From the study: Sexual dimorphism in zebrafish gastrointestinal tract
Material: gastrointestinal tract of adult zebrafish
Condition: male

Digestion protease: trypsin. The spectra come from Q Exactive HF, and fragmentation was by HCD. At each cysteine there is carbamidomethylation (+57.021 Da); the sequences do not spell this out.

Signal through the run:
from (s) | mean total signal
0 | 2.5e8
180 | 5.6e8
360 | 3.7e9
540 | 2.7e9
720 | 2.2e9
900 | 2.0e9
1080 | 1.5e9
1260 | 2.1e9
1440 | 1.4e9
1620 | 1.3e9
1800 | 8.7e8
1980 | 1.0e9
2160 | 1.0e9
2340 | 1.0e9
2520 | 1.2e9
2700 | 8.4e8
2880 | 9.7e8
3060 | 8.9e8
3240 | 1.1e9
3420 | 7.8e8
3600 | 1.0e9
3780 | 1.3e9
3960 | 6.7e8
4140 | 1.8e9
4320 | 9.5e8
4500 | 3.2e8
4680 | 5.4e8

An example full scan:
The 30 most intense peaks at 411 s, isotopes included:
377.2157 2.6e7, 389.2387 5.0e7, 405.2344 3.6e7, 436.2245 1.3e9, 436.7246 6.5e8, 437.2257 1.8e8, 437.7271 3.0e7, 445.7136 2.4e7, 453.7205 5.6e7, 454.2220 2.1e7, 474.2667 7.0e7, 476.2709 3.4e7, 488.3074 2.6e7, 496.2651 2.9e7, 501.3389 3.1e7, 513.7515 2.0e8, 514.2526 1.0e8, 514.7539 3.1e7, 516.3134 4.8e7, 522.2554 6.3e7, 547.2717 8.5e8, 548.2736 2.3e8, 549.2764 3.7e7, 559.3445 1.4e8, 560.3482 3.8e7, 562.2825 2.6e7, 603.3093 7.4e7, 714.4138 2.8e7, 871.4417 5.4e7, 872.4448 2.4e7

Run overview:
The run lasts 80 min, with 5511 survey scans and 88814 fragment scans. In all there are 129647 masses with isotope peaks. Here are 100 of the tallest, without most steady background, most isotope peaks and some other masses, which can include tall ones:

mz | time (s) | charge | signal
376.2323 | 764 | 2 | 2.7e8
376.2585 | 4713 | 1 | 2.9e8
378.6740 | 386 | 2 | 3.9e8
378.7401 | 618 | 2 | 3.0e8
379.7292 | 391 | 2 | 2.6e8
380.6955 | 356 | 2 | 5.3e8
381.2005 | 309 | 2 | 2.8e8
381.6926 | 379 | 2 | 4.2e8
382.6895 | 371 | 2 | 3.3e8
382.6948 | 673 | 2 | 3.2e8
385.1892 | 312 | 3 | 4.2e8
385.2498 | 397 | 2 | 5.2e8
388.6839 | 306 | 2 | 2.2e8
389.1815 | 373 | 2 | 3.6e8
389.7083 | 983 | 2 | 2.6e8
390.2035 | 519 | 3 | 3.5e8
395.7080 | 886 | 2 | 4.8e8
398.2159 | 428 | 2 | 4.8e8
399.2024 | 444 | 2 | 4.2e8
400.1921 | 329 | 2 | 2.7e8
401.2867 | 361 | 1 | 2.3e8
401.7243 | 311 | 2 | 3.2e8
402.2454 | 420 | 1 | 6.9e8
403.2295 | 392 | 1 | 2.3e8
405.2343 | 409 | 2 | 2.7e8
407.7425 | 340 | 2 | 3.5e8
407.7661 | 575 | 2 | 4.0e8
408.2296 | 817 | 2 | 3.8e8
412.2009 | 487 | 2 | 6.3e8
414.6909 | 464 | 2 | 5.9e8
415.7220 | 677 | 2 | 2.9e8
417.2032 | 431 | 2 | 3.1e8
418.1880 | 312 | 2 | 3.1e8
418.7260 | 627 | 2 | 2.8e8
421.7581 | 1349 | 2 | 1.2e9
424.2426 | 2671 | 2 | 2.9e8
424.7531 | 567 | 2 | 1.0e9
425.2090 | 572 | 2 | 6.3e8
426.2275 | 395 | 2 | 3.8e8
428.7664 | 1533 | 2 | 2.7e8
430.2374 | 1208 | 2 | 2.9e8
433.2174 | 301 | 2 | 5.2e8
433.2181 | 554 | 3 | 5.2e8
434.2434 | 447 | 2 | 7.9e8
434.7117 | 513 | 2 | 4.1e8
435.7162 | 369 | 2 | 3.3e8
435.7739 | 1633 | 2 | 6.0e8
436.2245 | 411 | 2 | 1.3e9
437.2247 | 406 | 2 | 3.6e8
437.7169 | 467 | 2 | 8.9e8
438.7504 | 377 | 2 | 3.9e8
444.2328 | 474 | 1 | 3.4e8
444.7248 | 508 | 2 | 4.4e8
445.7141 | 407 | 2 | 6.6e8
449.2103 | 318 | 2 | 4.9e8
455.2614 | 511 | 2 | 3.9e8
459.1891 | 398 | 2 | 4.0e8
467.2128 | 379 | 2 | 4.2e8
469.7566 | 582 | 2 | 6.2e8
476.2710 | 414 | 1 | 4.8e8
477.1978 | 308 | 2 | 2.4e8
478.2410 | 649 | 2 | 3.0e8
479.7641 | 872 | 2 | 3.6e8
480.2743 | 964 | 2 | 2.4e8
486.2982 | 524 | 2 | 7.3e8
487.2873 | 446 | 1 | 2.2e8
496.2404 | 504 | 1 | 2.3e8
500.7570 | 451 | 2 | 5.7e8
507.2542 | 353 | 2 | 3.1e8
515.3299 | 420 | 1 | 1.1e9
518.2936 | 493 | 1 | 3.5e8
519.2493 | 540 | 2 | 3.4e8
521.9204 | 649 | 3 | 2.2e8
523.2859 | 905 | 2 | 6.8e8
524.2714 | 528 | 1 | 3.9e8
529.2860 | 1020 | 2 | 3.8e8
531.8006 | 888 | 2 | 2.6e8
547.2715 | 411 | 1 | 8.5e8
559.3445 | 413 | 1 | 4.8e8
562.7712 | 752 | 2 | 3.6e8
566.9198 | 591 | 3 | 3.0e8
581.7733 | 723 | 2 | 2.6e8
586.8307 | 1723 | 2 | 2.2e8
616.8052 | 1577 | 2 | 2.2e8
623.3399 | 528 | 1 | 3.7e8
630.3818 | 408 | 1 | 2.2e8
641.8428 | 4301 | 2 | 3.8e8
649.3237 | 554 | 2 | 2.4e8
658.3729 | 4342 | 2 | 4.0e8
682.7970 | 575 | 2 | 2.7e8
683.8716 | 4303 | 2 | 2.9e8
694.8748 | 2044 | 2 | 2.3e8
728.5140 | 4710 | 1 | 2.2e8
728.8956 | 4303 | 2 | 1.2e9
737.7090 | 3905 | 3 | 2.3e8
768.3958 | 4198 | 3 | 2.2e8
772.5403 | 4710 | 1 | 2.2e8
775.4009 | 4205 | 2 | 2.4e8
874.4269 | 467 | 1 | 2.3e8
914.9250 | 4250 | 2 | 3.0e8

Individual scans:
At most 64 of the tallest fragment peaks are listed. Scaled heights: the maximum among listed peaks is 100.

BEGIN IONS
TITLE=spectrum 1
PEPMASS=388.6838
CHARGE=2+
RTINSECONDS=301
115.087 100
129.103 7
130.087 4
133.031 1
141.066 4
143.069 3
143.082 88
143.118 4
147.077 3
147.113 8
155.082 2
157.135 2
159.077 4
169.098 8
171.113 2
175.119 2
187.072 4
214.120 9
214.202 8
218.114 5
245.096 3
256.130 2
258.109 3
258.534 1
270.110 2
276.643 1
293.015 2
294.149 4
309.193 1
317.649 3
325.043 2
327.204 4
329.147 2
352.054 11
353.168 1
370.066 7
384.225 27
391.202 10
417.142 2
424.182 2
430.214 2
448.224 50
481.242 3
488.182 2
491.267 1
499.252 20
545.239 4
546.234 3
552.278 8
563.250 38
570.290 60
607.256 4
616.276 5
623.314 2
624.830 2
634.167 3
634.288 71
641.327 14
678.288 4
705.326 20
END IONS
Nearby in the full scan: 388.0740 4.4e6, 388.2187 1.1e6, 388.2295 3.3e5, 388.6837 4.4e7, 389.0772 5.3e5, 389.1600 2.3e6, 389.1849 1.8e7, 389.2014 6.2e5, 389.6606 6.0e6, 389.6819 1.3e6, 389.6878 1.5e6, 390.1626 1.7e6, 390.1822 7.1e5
Interpretation: AAADGPM(+15.99)K
Estimated probability: 0.99
Protein: Glyceraldehyde-3-phosphate dehydrogenase (gapdh, Q5XJ10)
Peak labels:
a2	115.087
b2	143.082
y6	634.288
y6-CH4SO	570.290
y4	448.224
y5	563.250
y4-CH4SO	384.225
y7	705.326
y5-CH4SO	499.252
y7-CH4SO	641.327
y3	391.202
b3	214.120
y1	147.113
y1-H2O	129.103
y6-H2O	616.276
y3-CH4SO	327.204
int AD	187.072
int AD-CO	159.077
y2	294.149
y1-NH3	130.087
y5-H2O	545.239
int PM(+15.99)	245.096
int AAD	258.109
y6++	317.649
int DGPM(+15.99)	417.142
int GP	155.082
y4-H2O	430.214
b4	329.147
int DGP	270.110
y7++	353.168

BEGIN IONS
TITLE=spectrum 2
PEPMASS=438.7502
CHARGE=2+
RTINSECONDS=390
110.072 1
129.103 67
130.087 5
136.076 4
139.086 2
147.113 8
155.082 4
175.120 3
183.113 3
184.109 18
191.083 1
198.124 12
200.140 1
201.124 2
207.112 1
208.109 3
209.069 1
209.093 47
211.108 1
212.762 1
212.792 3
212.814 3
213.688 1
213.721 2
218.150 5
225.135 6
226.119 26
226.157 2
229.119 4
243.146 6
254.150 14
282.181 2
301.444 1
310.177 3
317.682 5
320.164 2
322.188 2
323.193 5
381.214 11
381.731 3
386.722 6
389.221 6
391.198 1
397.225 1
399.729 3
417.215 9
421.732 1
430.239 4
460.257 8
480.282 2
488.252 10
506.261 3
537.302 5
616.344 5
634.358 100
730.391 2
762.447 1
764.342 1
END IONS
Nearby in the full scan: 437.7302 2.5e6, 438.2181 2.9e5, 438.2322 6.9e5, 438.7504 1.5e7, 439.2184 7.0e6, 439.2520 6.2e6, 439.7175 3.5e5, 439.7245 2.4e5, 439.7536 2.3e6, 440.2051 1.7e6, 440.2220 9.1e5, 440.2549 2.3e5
Interpretation: NKPGVYAK
Estimated probability: 0.99
Protein: trypsin (prss1, Q561Z7)
Peak labels:
y6	634.358
y1-H2O	129.103
b2-NH3	226.119
int PGV	254.150
y3	381.214
int PGVYA	488.252
int PGVY	417.215
y1	147.113
b2	243.146
b2-H2O	225.135
y6++	317.682
y1-NH3	130.087
y5	537.302
y2	218.150
imm(Y)	136.076
int PG	155.082
precursor-NH3++	430.239
y7++	381.731
b3-H2O	322.188
y4	480.282
int KP	226.157
int GVY	320.164
y2-NH3	201.124
b7	730.391
y2-H2O	200.140
int GVYA	391.198
y7	762.447
b4	397.225

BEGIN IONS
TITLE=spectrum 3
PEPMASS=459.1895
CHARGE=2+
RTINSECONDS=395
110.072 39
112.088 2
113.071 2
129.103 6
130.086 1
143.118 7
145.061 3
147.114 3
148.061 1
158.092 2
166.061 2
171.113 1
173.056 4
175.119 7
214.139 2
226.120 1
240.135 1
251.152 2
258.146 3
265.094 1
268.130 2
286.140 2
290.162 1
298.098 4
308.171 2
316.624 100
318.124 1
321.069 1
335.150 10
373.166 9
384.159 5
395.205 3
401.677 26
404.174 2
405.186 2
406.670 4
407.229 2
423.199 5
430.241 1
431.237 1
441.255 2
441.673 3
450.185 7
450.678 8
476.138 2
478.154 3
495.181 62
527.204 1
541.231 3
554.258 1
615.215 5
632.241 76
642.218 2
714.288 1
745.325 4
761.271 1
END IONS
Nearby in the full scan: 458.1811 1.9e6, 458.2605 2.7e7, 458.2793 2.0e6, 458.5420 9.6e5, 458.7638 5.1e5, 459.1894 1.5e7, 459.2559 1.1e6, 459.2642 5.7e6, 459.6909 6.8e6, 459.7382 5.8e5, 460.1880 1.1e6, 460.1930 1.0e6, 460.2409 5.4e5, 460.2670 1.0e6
Interpretation: DGIHCCR
Estimated probability: 0.99
Protein: Granulin 2 isoform X1 (grna.2, A0AC58HXJ3)
Peak labels:
y4++	316.624
y4	632.241
y3	495.181
imm(H)	110.072
y6++	401.677
y2	335.150
y5++	373.166
precursor-NH3++	450.678
y1	175.119
precursor-H2O++	450.185
int GI-CO	143.118
b4	423.199
y4-NH3	615.215
b2	173.056
y5	745.325
int HC	298.098
a2	145.061
y3-NH3	478.154
a3	258.146
a4	395.205
int GIH	308.171
imm(R-NH3)	112.088
int IH	251.152
b3-H2O	268.130
b3	286.140
y1-NH3	158.092
b4-H2O	405.186
y2-NH3	318.124
int CC	321.069
int GI	171.113

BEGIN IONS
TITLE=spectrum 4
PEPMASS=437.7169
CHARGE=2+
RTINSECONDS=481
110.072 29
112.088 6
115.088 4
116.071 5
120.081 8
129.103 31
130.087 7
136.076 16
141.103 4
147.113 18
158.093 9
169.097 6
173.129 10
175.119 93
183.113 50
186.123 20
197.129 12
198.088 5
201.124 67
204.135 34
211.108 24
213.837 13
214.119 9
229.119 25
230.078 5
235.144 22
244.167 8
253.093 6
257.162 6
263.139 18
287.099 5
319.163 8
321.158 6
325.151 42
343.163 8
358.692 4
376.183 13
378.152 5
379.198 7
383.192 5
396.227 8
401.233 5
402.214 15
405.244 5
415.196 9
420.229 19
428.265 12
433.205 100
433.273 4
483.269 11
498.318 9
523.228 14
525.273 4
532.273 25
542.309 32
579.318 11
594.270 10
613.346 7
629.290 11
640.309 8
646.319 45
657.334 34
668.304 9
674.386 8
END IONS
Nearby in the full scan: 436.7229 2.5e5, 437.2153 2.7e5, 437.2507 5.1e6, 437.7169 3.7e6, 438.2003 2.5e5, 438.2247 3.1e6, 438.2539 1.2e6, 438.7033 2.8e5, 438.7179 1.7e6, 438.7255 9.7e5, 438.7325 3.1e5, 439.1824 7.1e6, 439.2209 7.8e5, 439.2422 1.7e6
Interpretation: EVNVGGDGK
Estimated probability: 0.99
Protein: Alpha-amylase (amy2a, Q6P5J0)
Peak labels:
y5	433.205
a2	201.124
y7	646.319
b3-H2O	325.151
y2	204.135
y1-H2O	129.103
b2	229.119
y6	532.273
b2-H2O	211.108
y2-H2O	186.123
y1	147.113
y4	376.183
y7-NH3	629.290
int VN	214.119
y5-H2O	415.196
b3	343.163
y3	319.163
y1-NH3	130.087
int GGDG	287.099
int GGD	230.078

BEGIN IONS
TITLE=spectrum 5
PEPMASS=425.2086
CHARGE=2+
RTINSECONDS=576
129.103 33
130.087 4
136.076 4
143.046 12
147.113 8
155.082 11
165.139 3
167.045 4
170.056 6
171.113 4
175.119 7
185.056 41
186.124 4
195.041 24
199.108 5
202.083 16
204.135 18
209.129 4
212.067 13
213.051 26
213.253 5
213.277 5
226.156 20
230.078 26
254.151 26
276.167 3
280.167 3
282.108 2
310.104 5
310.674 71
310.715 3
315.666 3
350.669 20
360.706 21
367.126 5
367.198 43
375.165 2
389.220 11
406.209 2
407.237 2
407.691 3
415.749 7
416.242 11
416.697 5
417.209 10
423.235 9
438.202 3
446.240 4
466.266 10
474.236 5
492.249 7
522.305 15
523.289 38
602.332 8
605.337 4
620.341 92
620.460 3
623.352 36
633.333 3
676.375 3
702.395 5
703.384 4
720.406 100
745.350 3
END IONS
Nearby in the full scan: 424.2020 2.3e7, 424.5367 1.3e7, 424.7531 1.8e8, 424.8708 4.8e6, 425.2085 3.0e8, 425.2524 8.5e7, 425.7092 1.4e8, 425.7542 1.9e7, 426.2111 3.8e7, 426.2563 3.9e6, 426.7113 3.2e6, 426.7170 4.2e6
Interpretation: DNPGVYGK
Estimated probability: 0.99
Protein: a variant or close relative of trypsin (prss59.1, F1R894)
Peak labels:
y6	620.341
y6++	310.674
y3	367.198
y5	523.289
y1-H2O	129.103
int PGV	254.151
b2	230.078
b2-NH3	213.051
y2	204.135
a2	202.083
b2-H2O	212.067
int PG	155.082
y4	466.266
y1	147.113
int PGVYG	474.236
b4-NH3	367.126
b3-NH3	310.104
precursor-NH3++	416.697
y2-H2O	186.124
y1-NH3	130.087
imm(Y)	136.076

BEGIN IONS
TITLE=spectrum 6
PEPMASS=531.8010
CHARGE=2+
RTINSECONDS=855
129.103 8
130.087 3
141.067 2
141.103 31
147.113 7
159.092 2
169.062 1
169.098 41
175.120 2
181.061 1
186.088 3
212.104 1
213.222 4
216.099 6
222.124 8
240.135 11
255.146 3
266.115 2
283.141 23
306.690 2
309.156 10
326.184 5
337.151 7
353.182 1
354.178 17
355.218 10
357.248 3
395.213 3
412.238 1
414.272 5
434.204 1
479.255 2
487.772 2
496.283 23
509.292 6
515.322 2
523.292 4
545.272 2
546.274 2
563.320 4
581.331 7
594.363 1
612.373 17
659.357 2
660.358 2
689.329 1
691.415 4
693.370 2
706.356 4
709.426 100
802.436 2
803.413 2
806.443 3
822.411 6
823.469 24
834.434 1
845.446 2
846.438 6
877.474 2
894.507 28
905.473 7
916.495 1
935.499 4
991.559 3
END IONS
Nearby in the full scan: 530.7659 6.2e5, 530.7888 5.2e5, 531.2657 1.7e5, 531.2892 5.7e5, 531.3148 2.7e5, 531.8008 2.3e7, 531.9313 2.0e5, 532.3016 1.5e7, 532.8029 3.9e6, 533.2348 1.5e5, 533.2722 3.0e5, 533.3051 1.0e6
Interpretation: APANPPTGPLK
Estimated probability: 0.99
Protein: Sucrase-isomaltase, intestinal (si, A0AC58HWA7)
Peak labels:
y7	709.426
b2	169.098
a2	141.103
y9	894.507
y8	823.469
y10++	496.283
int PAN	283.141
b4	354.178
y6	612.373
b3	240.135
y7++	355.218
int NPP	309.156
b3-H2O	222.124
y1-H2O	129.103
b4-NH3	337.151
y1	147.113
y4	414.272
a4	326.184
y7-H2O	691.415
precursor-NH3++	523.292
int PPTGPL	563.320
b8	706.356
y1-NH3	130.087
y3	357.248
int AN	186.088
y8-NH3	806.443
y10	991.559
y5	515.322
y9-NH3	877.474
y10-NH3++	487.772
b9	803.413
y6++	306.690
int NP	212.104
b8-NH3	689.329
y8++	412.238
b5-NH3	434.204
int PPTG	353.182
b10	916.495
y6-H2O	594.363

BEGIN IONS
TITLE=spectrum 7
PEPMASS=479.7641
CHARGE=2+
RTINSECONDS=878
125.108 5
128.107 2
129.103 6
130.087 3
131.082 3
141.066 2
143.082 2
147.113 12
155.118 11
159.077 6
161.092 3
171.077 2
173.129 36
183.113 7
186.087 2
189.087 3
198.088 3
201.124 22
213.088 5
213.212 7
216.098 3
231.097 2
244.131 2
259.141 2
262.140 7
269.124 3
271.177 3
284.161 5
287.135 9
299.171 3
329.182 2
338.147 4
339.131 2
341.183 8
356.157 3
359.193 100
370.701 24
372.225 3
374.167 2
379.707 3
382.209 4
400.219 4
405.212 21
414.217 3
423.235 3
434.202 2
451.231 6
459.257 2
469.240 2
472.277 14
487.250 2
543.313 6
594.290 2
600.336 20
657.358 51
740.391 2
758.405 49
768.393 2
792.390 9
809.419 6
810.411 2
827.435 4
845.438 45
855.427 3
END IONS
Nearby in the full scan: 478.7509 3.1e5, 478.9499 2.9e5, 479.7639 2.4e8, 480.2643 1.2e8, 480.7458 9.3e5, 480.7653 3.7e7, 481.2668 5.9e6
Interpretation: LSTGGALPDK
Estimated probability: 0.99
Protein: Ela3l protein (ela3l, Q504D4)
Peak labels:
b4	359.193
y7	657.358
y8	758.405
y9	845.438
a2	173.129
y8-H2O++	370.701
b2	201.124
b7	600.336
y4	472.277
y1	147.113
int TGGA	287.135
b4-H2O	341.183
y2	262.140
b2-H2O	183.113
y1-H2O	129.103
y5	543.313
int TG	159.077
b3-H2O	284.161
int PD	213.088
y9-H2O	827.435
y1-NH3	130.087
y9-H2O++	414.217
int ST-CO	161.092
y8++	379.707
int TGG	216.098
int TGG-H2O	198.088
int GGAL	299.171
int ST	189.087
int TG-CO	131.082
int TG-H2O	141.066
int GGA	186.087
y8-H2O	740.391
int ST-H2O	171.077
b6	487.250
a6	459.257
b6-H2O	469.240
y2-H2O	244.131
y7++	329.182

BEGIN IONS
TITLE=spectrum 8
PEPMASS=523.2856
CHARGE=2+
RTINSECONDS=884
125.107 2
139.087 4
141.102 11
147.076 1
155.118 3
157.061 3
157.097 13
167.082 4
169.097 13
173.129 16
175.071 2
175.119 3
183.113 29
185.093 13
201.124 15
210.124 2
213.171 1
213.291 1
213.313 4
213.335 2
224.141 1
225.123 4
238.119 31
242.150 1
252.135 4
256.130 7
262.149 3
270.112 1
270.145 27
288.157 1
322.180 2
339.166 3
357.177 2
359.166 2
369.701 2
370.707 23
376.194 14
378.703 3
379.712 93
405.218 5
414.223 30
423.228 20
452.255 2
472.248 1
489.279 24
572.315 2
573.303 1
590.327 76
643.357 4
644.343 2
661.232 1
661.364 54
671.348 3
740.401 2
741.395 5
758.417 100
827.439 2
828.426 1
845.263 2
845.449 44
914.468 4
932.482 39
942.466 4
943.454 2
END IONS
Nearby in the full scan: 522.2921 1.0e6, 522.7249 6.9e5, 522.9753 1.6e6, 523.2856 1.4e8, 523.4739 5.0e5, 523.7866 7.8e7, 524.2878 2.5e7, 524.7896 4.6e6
Interpretation: LSSPATLNSR
Estimated probability: 0.99
Protein: Trypsin (P00761, Sus scrofa), a common contaminant
Peak labels:
y7	758.417
y7++	379.712
y5	590.327
y6	661.364
y8	845.449
y9	932.482
int SPA-H2O	238.119
y8-H2O++	414.223
b2-H2O	183.113
b3-H2O	270.145
y4	489.279
y7-H2O++	370.707
y8++	423.228
a2	173.129
b2	201.124
y3	376.194
int PA	169.097
int SP	185.093
int SP-CO	157.097
int PA-CO	141.102
int SPA	256.130
y7-NH3	741.395
y9-H2O	914.468
int SP-H2O	167.082
y6-H2O	643.357
y2	262.149
y1	175.119
int SS-H2O	157.061
int SS	175.071
int SPAT	357.177
y6-H2O++	322.180
y5-H2O	572.315
y7-H2O	740.401
y3-NH3	359.166
y6-NH3	644.343
y8-H2O	827.439
y8-NH3	828.426
int SS-CO	147.076
y5-NH3	573.303
b3	288.157
y4-NH3	472.248

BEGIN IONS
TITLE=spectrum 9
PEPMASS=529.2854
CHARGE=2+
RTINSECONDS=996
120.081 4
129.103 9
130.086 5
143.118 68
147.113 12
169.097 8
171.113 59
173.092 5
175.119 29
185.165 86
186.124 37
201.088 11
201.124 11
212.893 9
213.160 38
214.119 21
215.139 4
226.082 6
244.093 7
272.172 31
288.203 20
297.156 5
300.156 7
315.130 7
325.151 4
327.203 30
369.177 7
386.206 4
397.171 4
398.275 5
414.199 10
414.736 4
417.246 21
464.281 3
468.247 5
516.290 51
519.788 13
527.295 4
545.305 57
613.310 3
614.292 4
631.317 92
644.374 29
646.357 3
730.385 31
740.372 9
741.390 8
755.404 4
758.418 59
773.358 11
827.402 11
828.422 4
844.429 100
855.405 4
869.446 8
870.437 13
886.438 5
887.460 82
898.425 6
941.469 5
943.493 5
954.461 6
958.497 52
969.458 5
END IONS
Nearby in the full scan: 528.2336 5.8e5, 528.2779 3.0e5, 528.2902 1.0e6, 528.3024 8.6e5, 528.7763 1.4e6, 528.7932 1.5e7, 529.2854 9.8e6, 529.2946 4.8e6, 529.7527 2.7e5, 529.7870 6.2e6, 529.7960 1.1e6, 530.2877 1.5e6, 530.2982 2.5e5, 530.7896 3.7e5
Interpretation: VAENVQELR
Estimated probability: 0.99
Protein: Apolipoprotein A-Ib (apoa1b, A0A0R4IKF0)
Peak labels:
y7	887.460
a2	143.118
b2	171.113
y6	758.418
y4	545.305
y8	958.497
int NV-CO	186.124
y5	644.374
y1	175.119
int NV	214.119
y3	417.246
y2	288.203
y7-NH3	870.437
int AE	201.088
b4	414.199
y6-NH3	741.390
y7-H2O	869.446
int AEN	315.130
b3	300.156
int EN	244.093
int EN-H2O	226.082
int AE-CO	173.092
y8-NH3	941.469
a4	386.206
y4-H2O	527.295
b4-NH3	397.171

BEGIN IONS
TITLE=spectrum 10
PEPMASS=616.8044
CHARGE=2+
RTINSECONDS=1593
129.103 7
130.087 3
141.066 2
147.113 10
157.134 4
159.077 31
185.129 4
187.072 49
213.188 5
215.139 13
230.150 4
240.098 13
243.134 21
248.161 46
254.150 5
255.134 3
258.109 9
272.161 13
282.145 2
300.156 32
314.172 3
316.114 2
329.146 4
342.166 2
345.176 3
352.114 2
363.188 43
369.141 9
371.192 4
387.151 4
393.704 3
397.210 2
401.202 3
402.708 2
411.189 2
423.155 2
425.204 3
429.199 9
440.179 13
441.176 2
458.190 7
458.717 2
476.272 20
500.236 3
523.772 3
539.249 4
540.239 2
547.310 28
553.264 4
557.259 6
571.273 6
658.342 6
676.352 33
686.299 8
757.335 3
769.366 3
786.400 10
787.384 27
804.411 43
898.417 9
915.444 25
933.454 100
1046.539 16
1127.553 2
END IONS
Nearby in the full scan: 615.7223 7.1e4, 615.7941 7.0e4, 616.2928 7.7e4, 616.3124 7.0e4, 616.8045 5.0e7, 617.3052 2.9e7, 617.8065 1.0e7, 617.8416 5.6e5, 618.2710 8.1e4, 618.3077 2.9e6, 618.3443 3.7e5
Interpretation: DAIEQEAIDTK
Estimated probability: 0.99
Protein: chitinase (chia.1, Q7ZVF1)
Peak labels:
y8	933.454
b2	187.072
y2	248.161
y7	804.411
y3	363.188
y6	676.352
b3	300.156
a2	159.077
y5	547.310
y7-NH3	787.384
y8-H2O	915.444
int IE	243.134
y4	476.272
y9	1046.539
a3	272.161
int EQ-H2O	240.098
int IE-CO	215.139
y1	147.113
y7-H2O	786.400
int EQ	258.109
b4	429.199
int EQE-H2O	369.141
b6	686.299
y1-H2O	129.103
int EQEA	458.190
y6-H2O	658.342
b5	557.259
int EQE	387.151
int IEQ	371.192
int AI-CO	157.134
int QEA	329.146
b5-H2O	539.249
y2-H2O	230.150
int AI	185.129
y7-H2O++	393.704
a4	401.202
b7	757.335
y1-NH3	130.087
y3-H2O	345.176
int IEQE	500.236
y9++	523.772
int AIE	314.172
b3-H2O	282.145
b4-H2O	411.189
y7++	402.708
y8-NH3++	458.717

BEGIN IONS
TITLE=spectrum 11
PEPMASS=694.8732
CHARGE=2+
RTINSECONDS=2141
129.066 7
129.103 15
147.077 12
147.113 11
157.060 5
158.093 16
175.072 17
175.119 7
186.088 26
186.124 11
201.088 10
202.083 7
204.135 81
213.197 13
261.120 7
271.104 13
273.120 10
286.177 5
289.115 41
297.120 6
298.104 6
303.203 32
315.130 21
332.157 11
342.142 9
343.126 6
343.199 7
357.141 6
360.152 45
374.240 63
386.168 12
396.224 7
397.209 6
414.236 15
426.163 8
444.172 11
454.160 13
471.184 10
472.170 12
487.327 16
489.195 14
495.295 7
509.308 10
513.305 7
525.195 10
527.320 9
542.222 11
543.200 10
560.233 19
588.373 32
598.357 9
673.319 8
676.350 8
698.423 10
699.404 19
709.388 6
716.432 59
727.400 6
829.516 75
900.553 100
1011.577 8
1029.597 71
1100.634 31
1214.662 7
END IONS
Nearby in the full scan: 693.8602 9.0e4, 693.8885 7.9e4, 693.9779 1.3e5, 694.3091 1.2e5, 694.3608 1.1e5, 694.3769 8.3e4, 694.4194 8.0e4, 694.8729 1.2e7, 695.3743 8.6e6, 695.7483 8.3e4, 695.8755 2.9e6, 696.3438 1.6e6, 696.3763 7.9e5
Interpretation: SSNAEAIQTIAVGK
Estimated probability: 0.99
Protein: chymotrypsin (ctrb.1, Q7SX97)
Peak labels:
y9	900.553
y2	204.135
y8	829.516
y10	1029.597
y4	374.240
y7	716.432
b4	360.152
b3	289.115
y3	303.203
y6	588.373
y11	1100.634
int NA	186.088
int NAE	315.130
y7-NH3	699.404
b6	560.233
b2	175.072
y5	487.327
int NA-CO	158.093
y1-H2O	129.103
int AIQT	414.236
b5	489.195
b3-H2O	271.104
a2	147.077
b5-NH3	472.170
int NAEA	386.168
a4	332.157
y2-H2O	186.124
y1	147.113
b6-H2O	542.222
y7-H2O	698.423
int AE	201.088
b5-H2O	471.184
int SNA	273.120
b4-H2O	342.142
y10-H2O	1011.577
b7	673.319
int SN	202.083
a3	261.120
int IQT	343.199
int NAE-H2O	297.120
b4-NH3	343.126
b2-H2O	157.060
y3-NH3	286.177

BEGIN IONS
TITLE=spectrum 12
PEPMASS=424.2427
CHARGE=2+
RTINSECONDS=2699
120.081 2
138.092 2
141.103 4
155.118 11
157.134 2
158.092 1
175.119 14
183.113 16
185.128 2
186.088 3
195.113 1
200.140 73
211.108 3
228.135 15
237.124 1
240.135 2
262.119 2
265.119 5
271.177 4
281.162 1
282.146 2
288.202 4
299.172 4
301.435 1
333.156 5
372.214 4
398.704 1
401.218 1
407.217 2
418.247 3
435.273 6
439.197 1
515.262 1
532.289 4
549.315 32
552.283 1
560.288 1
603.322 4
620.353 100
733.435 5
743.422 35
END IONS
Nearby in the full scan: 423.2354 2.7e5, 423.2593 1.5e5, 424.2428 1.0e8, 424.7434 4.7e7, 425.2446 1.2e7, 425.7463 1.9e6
Interpretation: NLANFIR
Estimated probability: 0.99
Protein: Carboxypeptidase B (cpb1, F1QJN9)
Peak labels:
y5	620.353
a2	200.140
y4	549.315
b2	228.135
y1	175.119
y3	435.273
int ANF	333.156
y6	733.435
y4-NH3	532.289
b3	299.172
a3	271.177
y2	288.202
y5-NH3	603.322
b2-NH3	211.108
y3-NH3	418.247
int AN	186.088
int LA-CO	157.134
int LA	185.128
imm(F)	120.081
b3-NH3	282.146
int NF	262.119
b5	560.288
y1-NH3	158.092
b3-H2O	281.162

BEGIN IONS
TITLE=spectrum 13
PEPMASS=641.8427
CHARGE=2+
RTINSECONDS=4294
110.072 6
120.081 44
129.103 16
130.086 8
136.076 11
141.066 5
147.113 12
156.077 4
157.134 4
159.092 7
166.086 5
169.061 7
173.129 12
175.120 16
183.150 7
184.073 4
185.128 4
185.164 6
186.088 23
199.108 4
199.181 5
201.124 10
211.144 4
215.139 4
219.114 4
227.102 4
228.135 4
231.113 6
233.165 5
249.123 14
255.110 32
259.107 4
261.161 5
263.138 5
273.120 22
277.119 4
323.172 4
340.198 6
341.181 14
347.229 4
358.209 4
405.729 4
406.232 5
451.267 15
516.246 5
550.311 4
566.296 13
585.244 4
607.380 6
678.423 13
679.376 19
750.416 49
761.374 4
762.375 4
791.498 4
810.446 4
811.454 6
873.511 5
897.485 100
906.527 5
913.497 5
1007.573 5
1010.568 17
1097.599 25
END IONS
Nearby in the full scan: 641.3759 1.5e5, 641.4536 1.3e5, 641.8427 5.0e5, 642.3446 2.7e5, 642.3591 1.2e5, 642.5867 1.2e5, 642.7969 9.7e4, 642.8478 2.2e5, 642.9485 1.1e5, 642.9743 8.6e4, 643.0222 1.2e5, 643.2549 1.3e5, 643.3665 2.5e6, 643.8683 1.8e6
Interpretation: ANSLFALDLYR
Estimated probability: 0.99
Protein: Leukocyte elastase inhibitor isoform X1 (serpinb1, A0AC58I2K6)
Peak labels:
y7	897.485
y6	750.416
imm(F)	120.081
b3-H2O	255.110
y9	1097.599
b2	186.088
b3	273.120
y5	679.376
y8	1010.568
y1	175.120
y3	451.267
y4	566.296
int SL-CO	173.129
imm(Y)	136.076
int SL	201.124
b2-NH3	169.061
int LF-CO	233.165
b5-NH3	516.246
int LF	261.161
int FA	219.114
int AL-CO	157.134
int AL	185.128

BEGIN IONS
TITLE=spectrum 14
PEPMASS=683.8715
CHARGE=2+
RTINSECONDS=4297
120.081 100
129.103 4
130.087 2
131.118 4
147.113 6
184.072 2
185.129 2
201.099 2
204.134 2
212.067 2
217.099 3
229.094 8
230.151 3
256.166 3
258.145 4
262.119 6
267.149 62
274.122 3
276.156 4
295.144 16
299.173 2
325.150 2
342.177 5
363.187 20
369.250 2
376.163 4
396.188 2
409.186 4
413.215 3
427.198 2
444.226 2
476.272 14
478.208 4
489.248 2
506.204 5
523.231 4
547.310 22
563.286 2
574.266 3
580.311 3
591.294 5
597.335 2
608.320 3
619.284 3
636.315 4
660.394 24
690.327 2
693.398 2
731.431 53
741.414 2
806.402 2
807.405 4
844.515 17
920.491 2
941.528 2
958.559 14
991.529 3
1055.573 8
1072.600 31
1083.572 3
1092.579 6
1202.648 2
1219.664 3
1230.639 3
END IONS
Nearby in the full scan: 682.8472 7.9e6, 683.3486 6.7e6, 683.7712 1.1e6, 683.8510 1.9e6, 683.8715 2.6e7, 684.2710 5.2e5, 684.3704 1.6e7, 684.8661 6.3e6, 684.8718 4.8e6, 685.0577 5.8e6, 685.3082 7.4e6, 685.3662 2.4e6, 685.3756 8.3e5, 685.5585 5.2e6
Interpretation: FFNNLALALSEK
Estimated probability: 0.99
Protein: Hemoglobin subunit alpha (hbaa1, Q90487) (or a close relative)
Peak labels:
imm(F)	120.081
a2	267.149
y7	731.431
y10	1072.600
y6	660.394
y5	547.310
y3	363.187
y8	844.515
b2	295.144
y4	476.272
y9	958.559
int NN	229.094
y10-NH3	1055.573
int FN	262.119
y1	147.113
int NNL	342.177
b4-NH3	506.204
b3	409.186
b4	523.231
b5	636.315
y1-H2O	129.103
y2	276.156
y2-H2O	258.145
int FNN	376.163
int NNLA	413.215
int ALA	256.166
y11	1219.664
b5-NH3	619.284
a5	608.320
b6-NH3	690.327
int LA	185.129
int FNNL	489.248
y11-NH3	1202.648
int LALA	369.250
y1-NH3	130.087
int NN-CO	201.099
y9-NH3	941.528
int NLA	299.173

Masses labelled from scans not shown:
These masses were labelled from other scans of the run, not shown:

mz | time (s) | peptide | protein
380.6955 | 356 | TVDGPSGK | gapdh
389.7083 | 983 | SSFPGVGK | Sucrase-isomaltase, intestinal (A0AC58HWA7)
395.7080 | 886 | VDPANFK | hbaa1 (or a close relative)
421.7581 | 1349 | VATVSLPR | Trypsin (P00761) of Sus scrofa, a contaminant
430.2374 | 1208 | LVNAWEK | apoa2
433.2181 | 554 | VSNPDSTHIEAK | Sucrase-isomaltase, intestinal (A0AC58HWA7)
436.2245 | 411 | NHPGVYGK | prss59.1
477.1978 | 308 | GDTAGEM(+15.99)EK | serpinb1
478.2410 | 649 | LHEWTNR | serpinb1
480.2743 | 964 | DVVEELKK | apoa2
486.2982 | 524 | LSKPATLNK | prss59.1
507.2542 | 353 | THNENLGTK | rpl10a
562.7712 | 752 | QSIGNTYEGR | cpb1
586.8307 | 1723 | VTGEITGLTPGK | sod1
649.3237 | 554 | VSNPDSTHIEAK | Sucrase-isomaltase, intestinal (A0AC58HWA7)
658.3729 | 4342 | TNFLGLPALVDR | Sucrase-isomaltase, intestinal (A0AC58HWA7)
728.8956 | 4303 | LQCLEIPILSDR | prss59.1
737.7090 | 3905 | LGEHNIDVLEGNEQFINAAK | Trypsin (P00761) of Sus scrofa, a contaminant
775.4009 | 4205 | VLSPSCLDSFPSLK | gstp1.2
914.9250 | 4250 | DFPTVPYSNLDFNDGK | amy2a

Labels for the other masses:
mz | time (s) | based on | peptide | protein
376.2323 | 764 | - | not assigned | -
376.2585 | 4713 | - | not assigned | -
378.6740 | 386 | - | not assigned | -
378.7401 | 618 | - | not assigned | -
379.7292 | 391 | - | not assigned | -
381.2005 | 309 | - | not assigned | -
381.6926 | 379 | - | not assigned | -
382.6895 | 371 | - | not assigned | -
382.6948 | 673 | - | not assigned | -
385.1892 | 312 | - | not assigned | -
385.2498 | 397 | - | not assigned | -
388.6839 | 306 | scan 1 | AAADGPM(+15.99)K | gapdh
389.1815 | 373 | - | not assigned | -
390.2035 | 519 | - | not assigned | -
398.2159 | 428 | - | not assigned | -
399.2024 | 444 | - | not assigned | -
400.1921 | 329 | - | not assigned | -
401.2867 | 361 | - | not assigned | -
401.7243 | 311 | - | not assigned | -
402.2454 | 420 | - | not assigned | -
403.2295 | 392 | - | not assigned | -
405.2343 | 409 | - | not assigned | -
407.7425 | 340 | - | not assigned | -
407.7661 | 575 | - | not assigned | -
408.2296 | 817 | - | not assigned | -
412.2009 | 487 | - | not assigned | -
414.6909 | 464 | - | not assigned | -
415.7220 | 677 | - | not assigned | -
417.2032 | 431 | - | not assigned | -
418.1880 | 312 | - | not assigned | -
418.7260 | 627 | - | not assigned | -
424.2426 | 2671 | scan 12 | NLANFIR | cpb1
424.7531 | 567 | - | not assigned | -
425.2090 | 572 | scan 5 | DNPGVYGK | a variant or close relative of prss59.1
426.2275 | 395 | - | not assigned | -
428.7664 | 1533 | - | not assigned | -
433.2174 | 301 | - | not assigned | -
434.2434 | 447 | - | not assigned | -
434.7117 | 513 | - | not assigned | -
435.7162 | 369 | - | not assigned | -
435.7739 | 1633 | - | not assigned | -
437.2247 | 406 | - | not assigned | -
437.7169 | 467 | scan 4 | EVNVGGDGK | amy2a
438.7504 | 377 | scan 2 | NKPGVYAK | prss1
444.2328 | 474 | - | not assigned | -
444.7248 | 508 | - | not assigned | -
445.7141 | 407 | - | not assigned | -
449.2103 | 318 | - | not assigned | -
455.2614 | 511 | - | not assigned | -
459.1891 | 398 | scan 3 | DGIHCCR | grna.2
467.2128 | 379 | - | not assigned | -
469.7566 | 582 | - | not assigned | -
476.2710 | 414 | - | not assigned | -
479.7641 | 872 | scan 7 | LSTGGALPDK | ela3l
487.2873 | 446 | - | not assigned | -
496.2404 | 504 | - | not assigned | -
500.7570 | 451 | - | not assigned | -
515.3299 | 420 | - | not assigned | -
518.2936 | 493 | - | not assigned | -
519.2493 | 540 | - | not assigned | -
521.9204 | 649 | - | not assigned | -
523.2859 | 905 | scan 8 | LSSPATLNSR | Trypsin (P00761) of Sus scrofa, a contaminant
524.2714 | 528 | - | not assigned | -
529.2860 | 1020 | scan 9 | VAENVQELR | apoa1b
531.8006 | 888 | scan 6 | APANPPTGPLK | Sucrase-isomaltase, intestinal (A0AC58HWA7)
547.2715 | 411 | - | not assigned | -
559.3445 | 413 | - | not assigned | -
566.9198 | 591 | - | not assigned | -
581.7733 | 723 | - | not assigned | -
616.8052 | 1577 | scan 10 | DAIEQEAIDTK | chia.1
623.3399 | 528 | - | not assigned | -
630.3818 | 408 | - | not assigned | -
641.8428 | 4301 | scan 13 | ANSLFALDLYR | serpinb1
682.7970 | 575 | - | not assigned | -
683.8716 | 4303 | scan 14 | FFNNLALALSEK | hbaa1 (or a close relative)
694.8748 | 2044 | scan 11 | SSNAEAIQTIAVGK | ctrb.1
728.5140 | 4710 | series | probably an ethoxylated polymer, one of a series 44.026 Da apart in neutral mass | -
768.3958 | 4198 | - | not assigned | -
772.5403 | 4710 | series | probably an ethoxylated polymer, one of a series 44.026 Da apart in neutral mass | -
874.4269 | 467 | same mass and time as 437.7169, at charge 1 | EVNVGGDGK | amy2a

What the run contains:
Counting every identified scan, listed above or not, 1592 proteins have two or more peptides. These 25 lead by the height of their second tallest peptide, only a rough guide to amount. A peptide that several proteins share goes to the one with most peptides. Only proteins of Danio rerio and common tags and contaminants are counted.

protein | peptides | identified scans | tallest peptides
trypsin (prss59.1, F1R894) | 41 | 200 | 1.3e9 1.2e9 7.3e8
Trypsin (P00761, Sus scrofa), a common contaminant | 29 | 119 | 1.2e9 6.8e8 2.3e8
Alpha-amylase (amy2a, Q6P5J0) | 50 | 245 | 8.9e8 3.0e8 1.5e8
Leukocyte elastase inhibitor isoform X1 (serpinb1, A0AC58I2K6) | 43 | 164 | 3.8e8 3.0e8 2.4e8
Carboxypeptidase B (cpb1, F1QJN9) | 54 | 143 | 3.6e8 2.9e8 1.8e8
Hemoglobin subunit alpha (hbaa1, Q90487) | 23 | 45 | 4.8e8 2.9e8 6.2e7
Sucrase-isomaltase, intestinal (si, A0AC58HWA7) | 168 | 596 | 4.0e8 2.6e8 2.6e8
Apolipoprotein A-II (apoa2, B3DFP9) | 22 | 46 | 2.9e8 2.4e8 1.8e8
chitinase (chia.1, Q7ZVF1) | 42 | 156 | 2.2e8 2.2e8 2.1e8
Glyceraldehyde-3-phosphate dehydrogenase (gapdh, Q5XJ10) | 49 | 124 | 5.3e8 2.2e8 1.8e8
Superoxide dismutase [Cu-Zn] (sod1, O73872) | 16 | 85 | 2.2e8 2.1e8 7.6e7
Granulin 2 isoform X1 (grna.2, A0AC58HXJ3) | 4 | 5 | 4.0e8 2.0e8 2.1e6
Ela3l protein (ela3l, Q504D4) | 19 | 179 | 3.6e8 1.7e8 4.4e7
trypsin (prss1, Q561Z7) | 20 | 38 | 3.9e8 1.7e8 9.5e7
chymotrypsin (ctrb.1, Q7SX97) | 40 | 146 | 2.3e8 1.6e8 9.9e7
Apolipoprotein A-Ib (apoa1b, A0A0R4IKF0) | 22 | 94 | 3.8e8 1.5e8 1.4e8
pancreatic elastase II (ela2l, Q7SZ51) | 38 | 171 | 1.6e8 1.4e8 6.3e7
Serpin B6 (serpinb1l3, Q7T309) | 36 | 81 | 1.8e8 1.3e8 7.0e7
Regucalcin (rgn, Q6TLF6) | 23 | 78 | 1.5e8 1.3e8 1.0e8
Glutathione S-transferase (gstp1.2, Q9DDU5) | 19 | 33 | 2.4e8 1.1e8 9.8e7
Chitinase, acidic.3 isoform X1 (chia.3, A0AC58GPZ0) | 30 | 90 | 2.1e8 1.0e8 8.9e7
Alpha-1-antitrypsin precursor (serpina1, Q5SPJ4) | 30 | 72 | 1.3e8 1.0e8 5.5e7
Actin, cytoplasmic 1 (actba, Q7ZVI7) (or a close relative) | 18 | 34 | 1.4e8 1.0e8 3.2e7
Glyceraldehyde-3-phosphate dehydrogenase 2 (gapdh-2, Q5MJ86) | 24 | 61 | 1.4e8 9.9e7 7.4e7
Beta-hexosaminidase (hexb, A2BHD8) | 51 | 129 | 1.4e8 9.7e7 8.8e7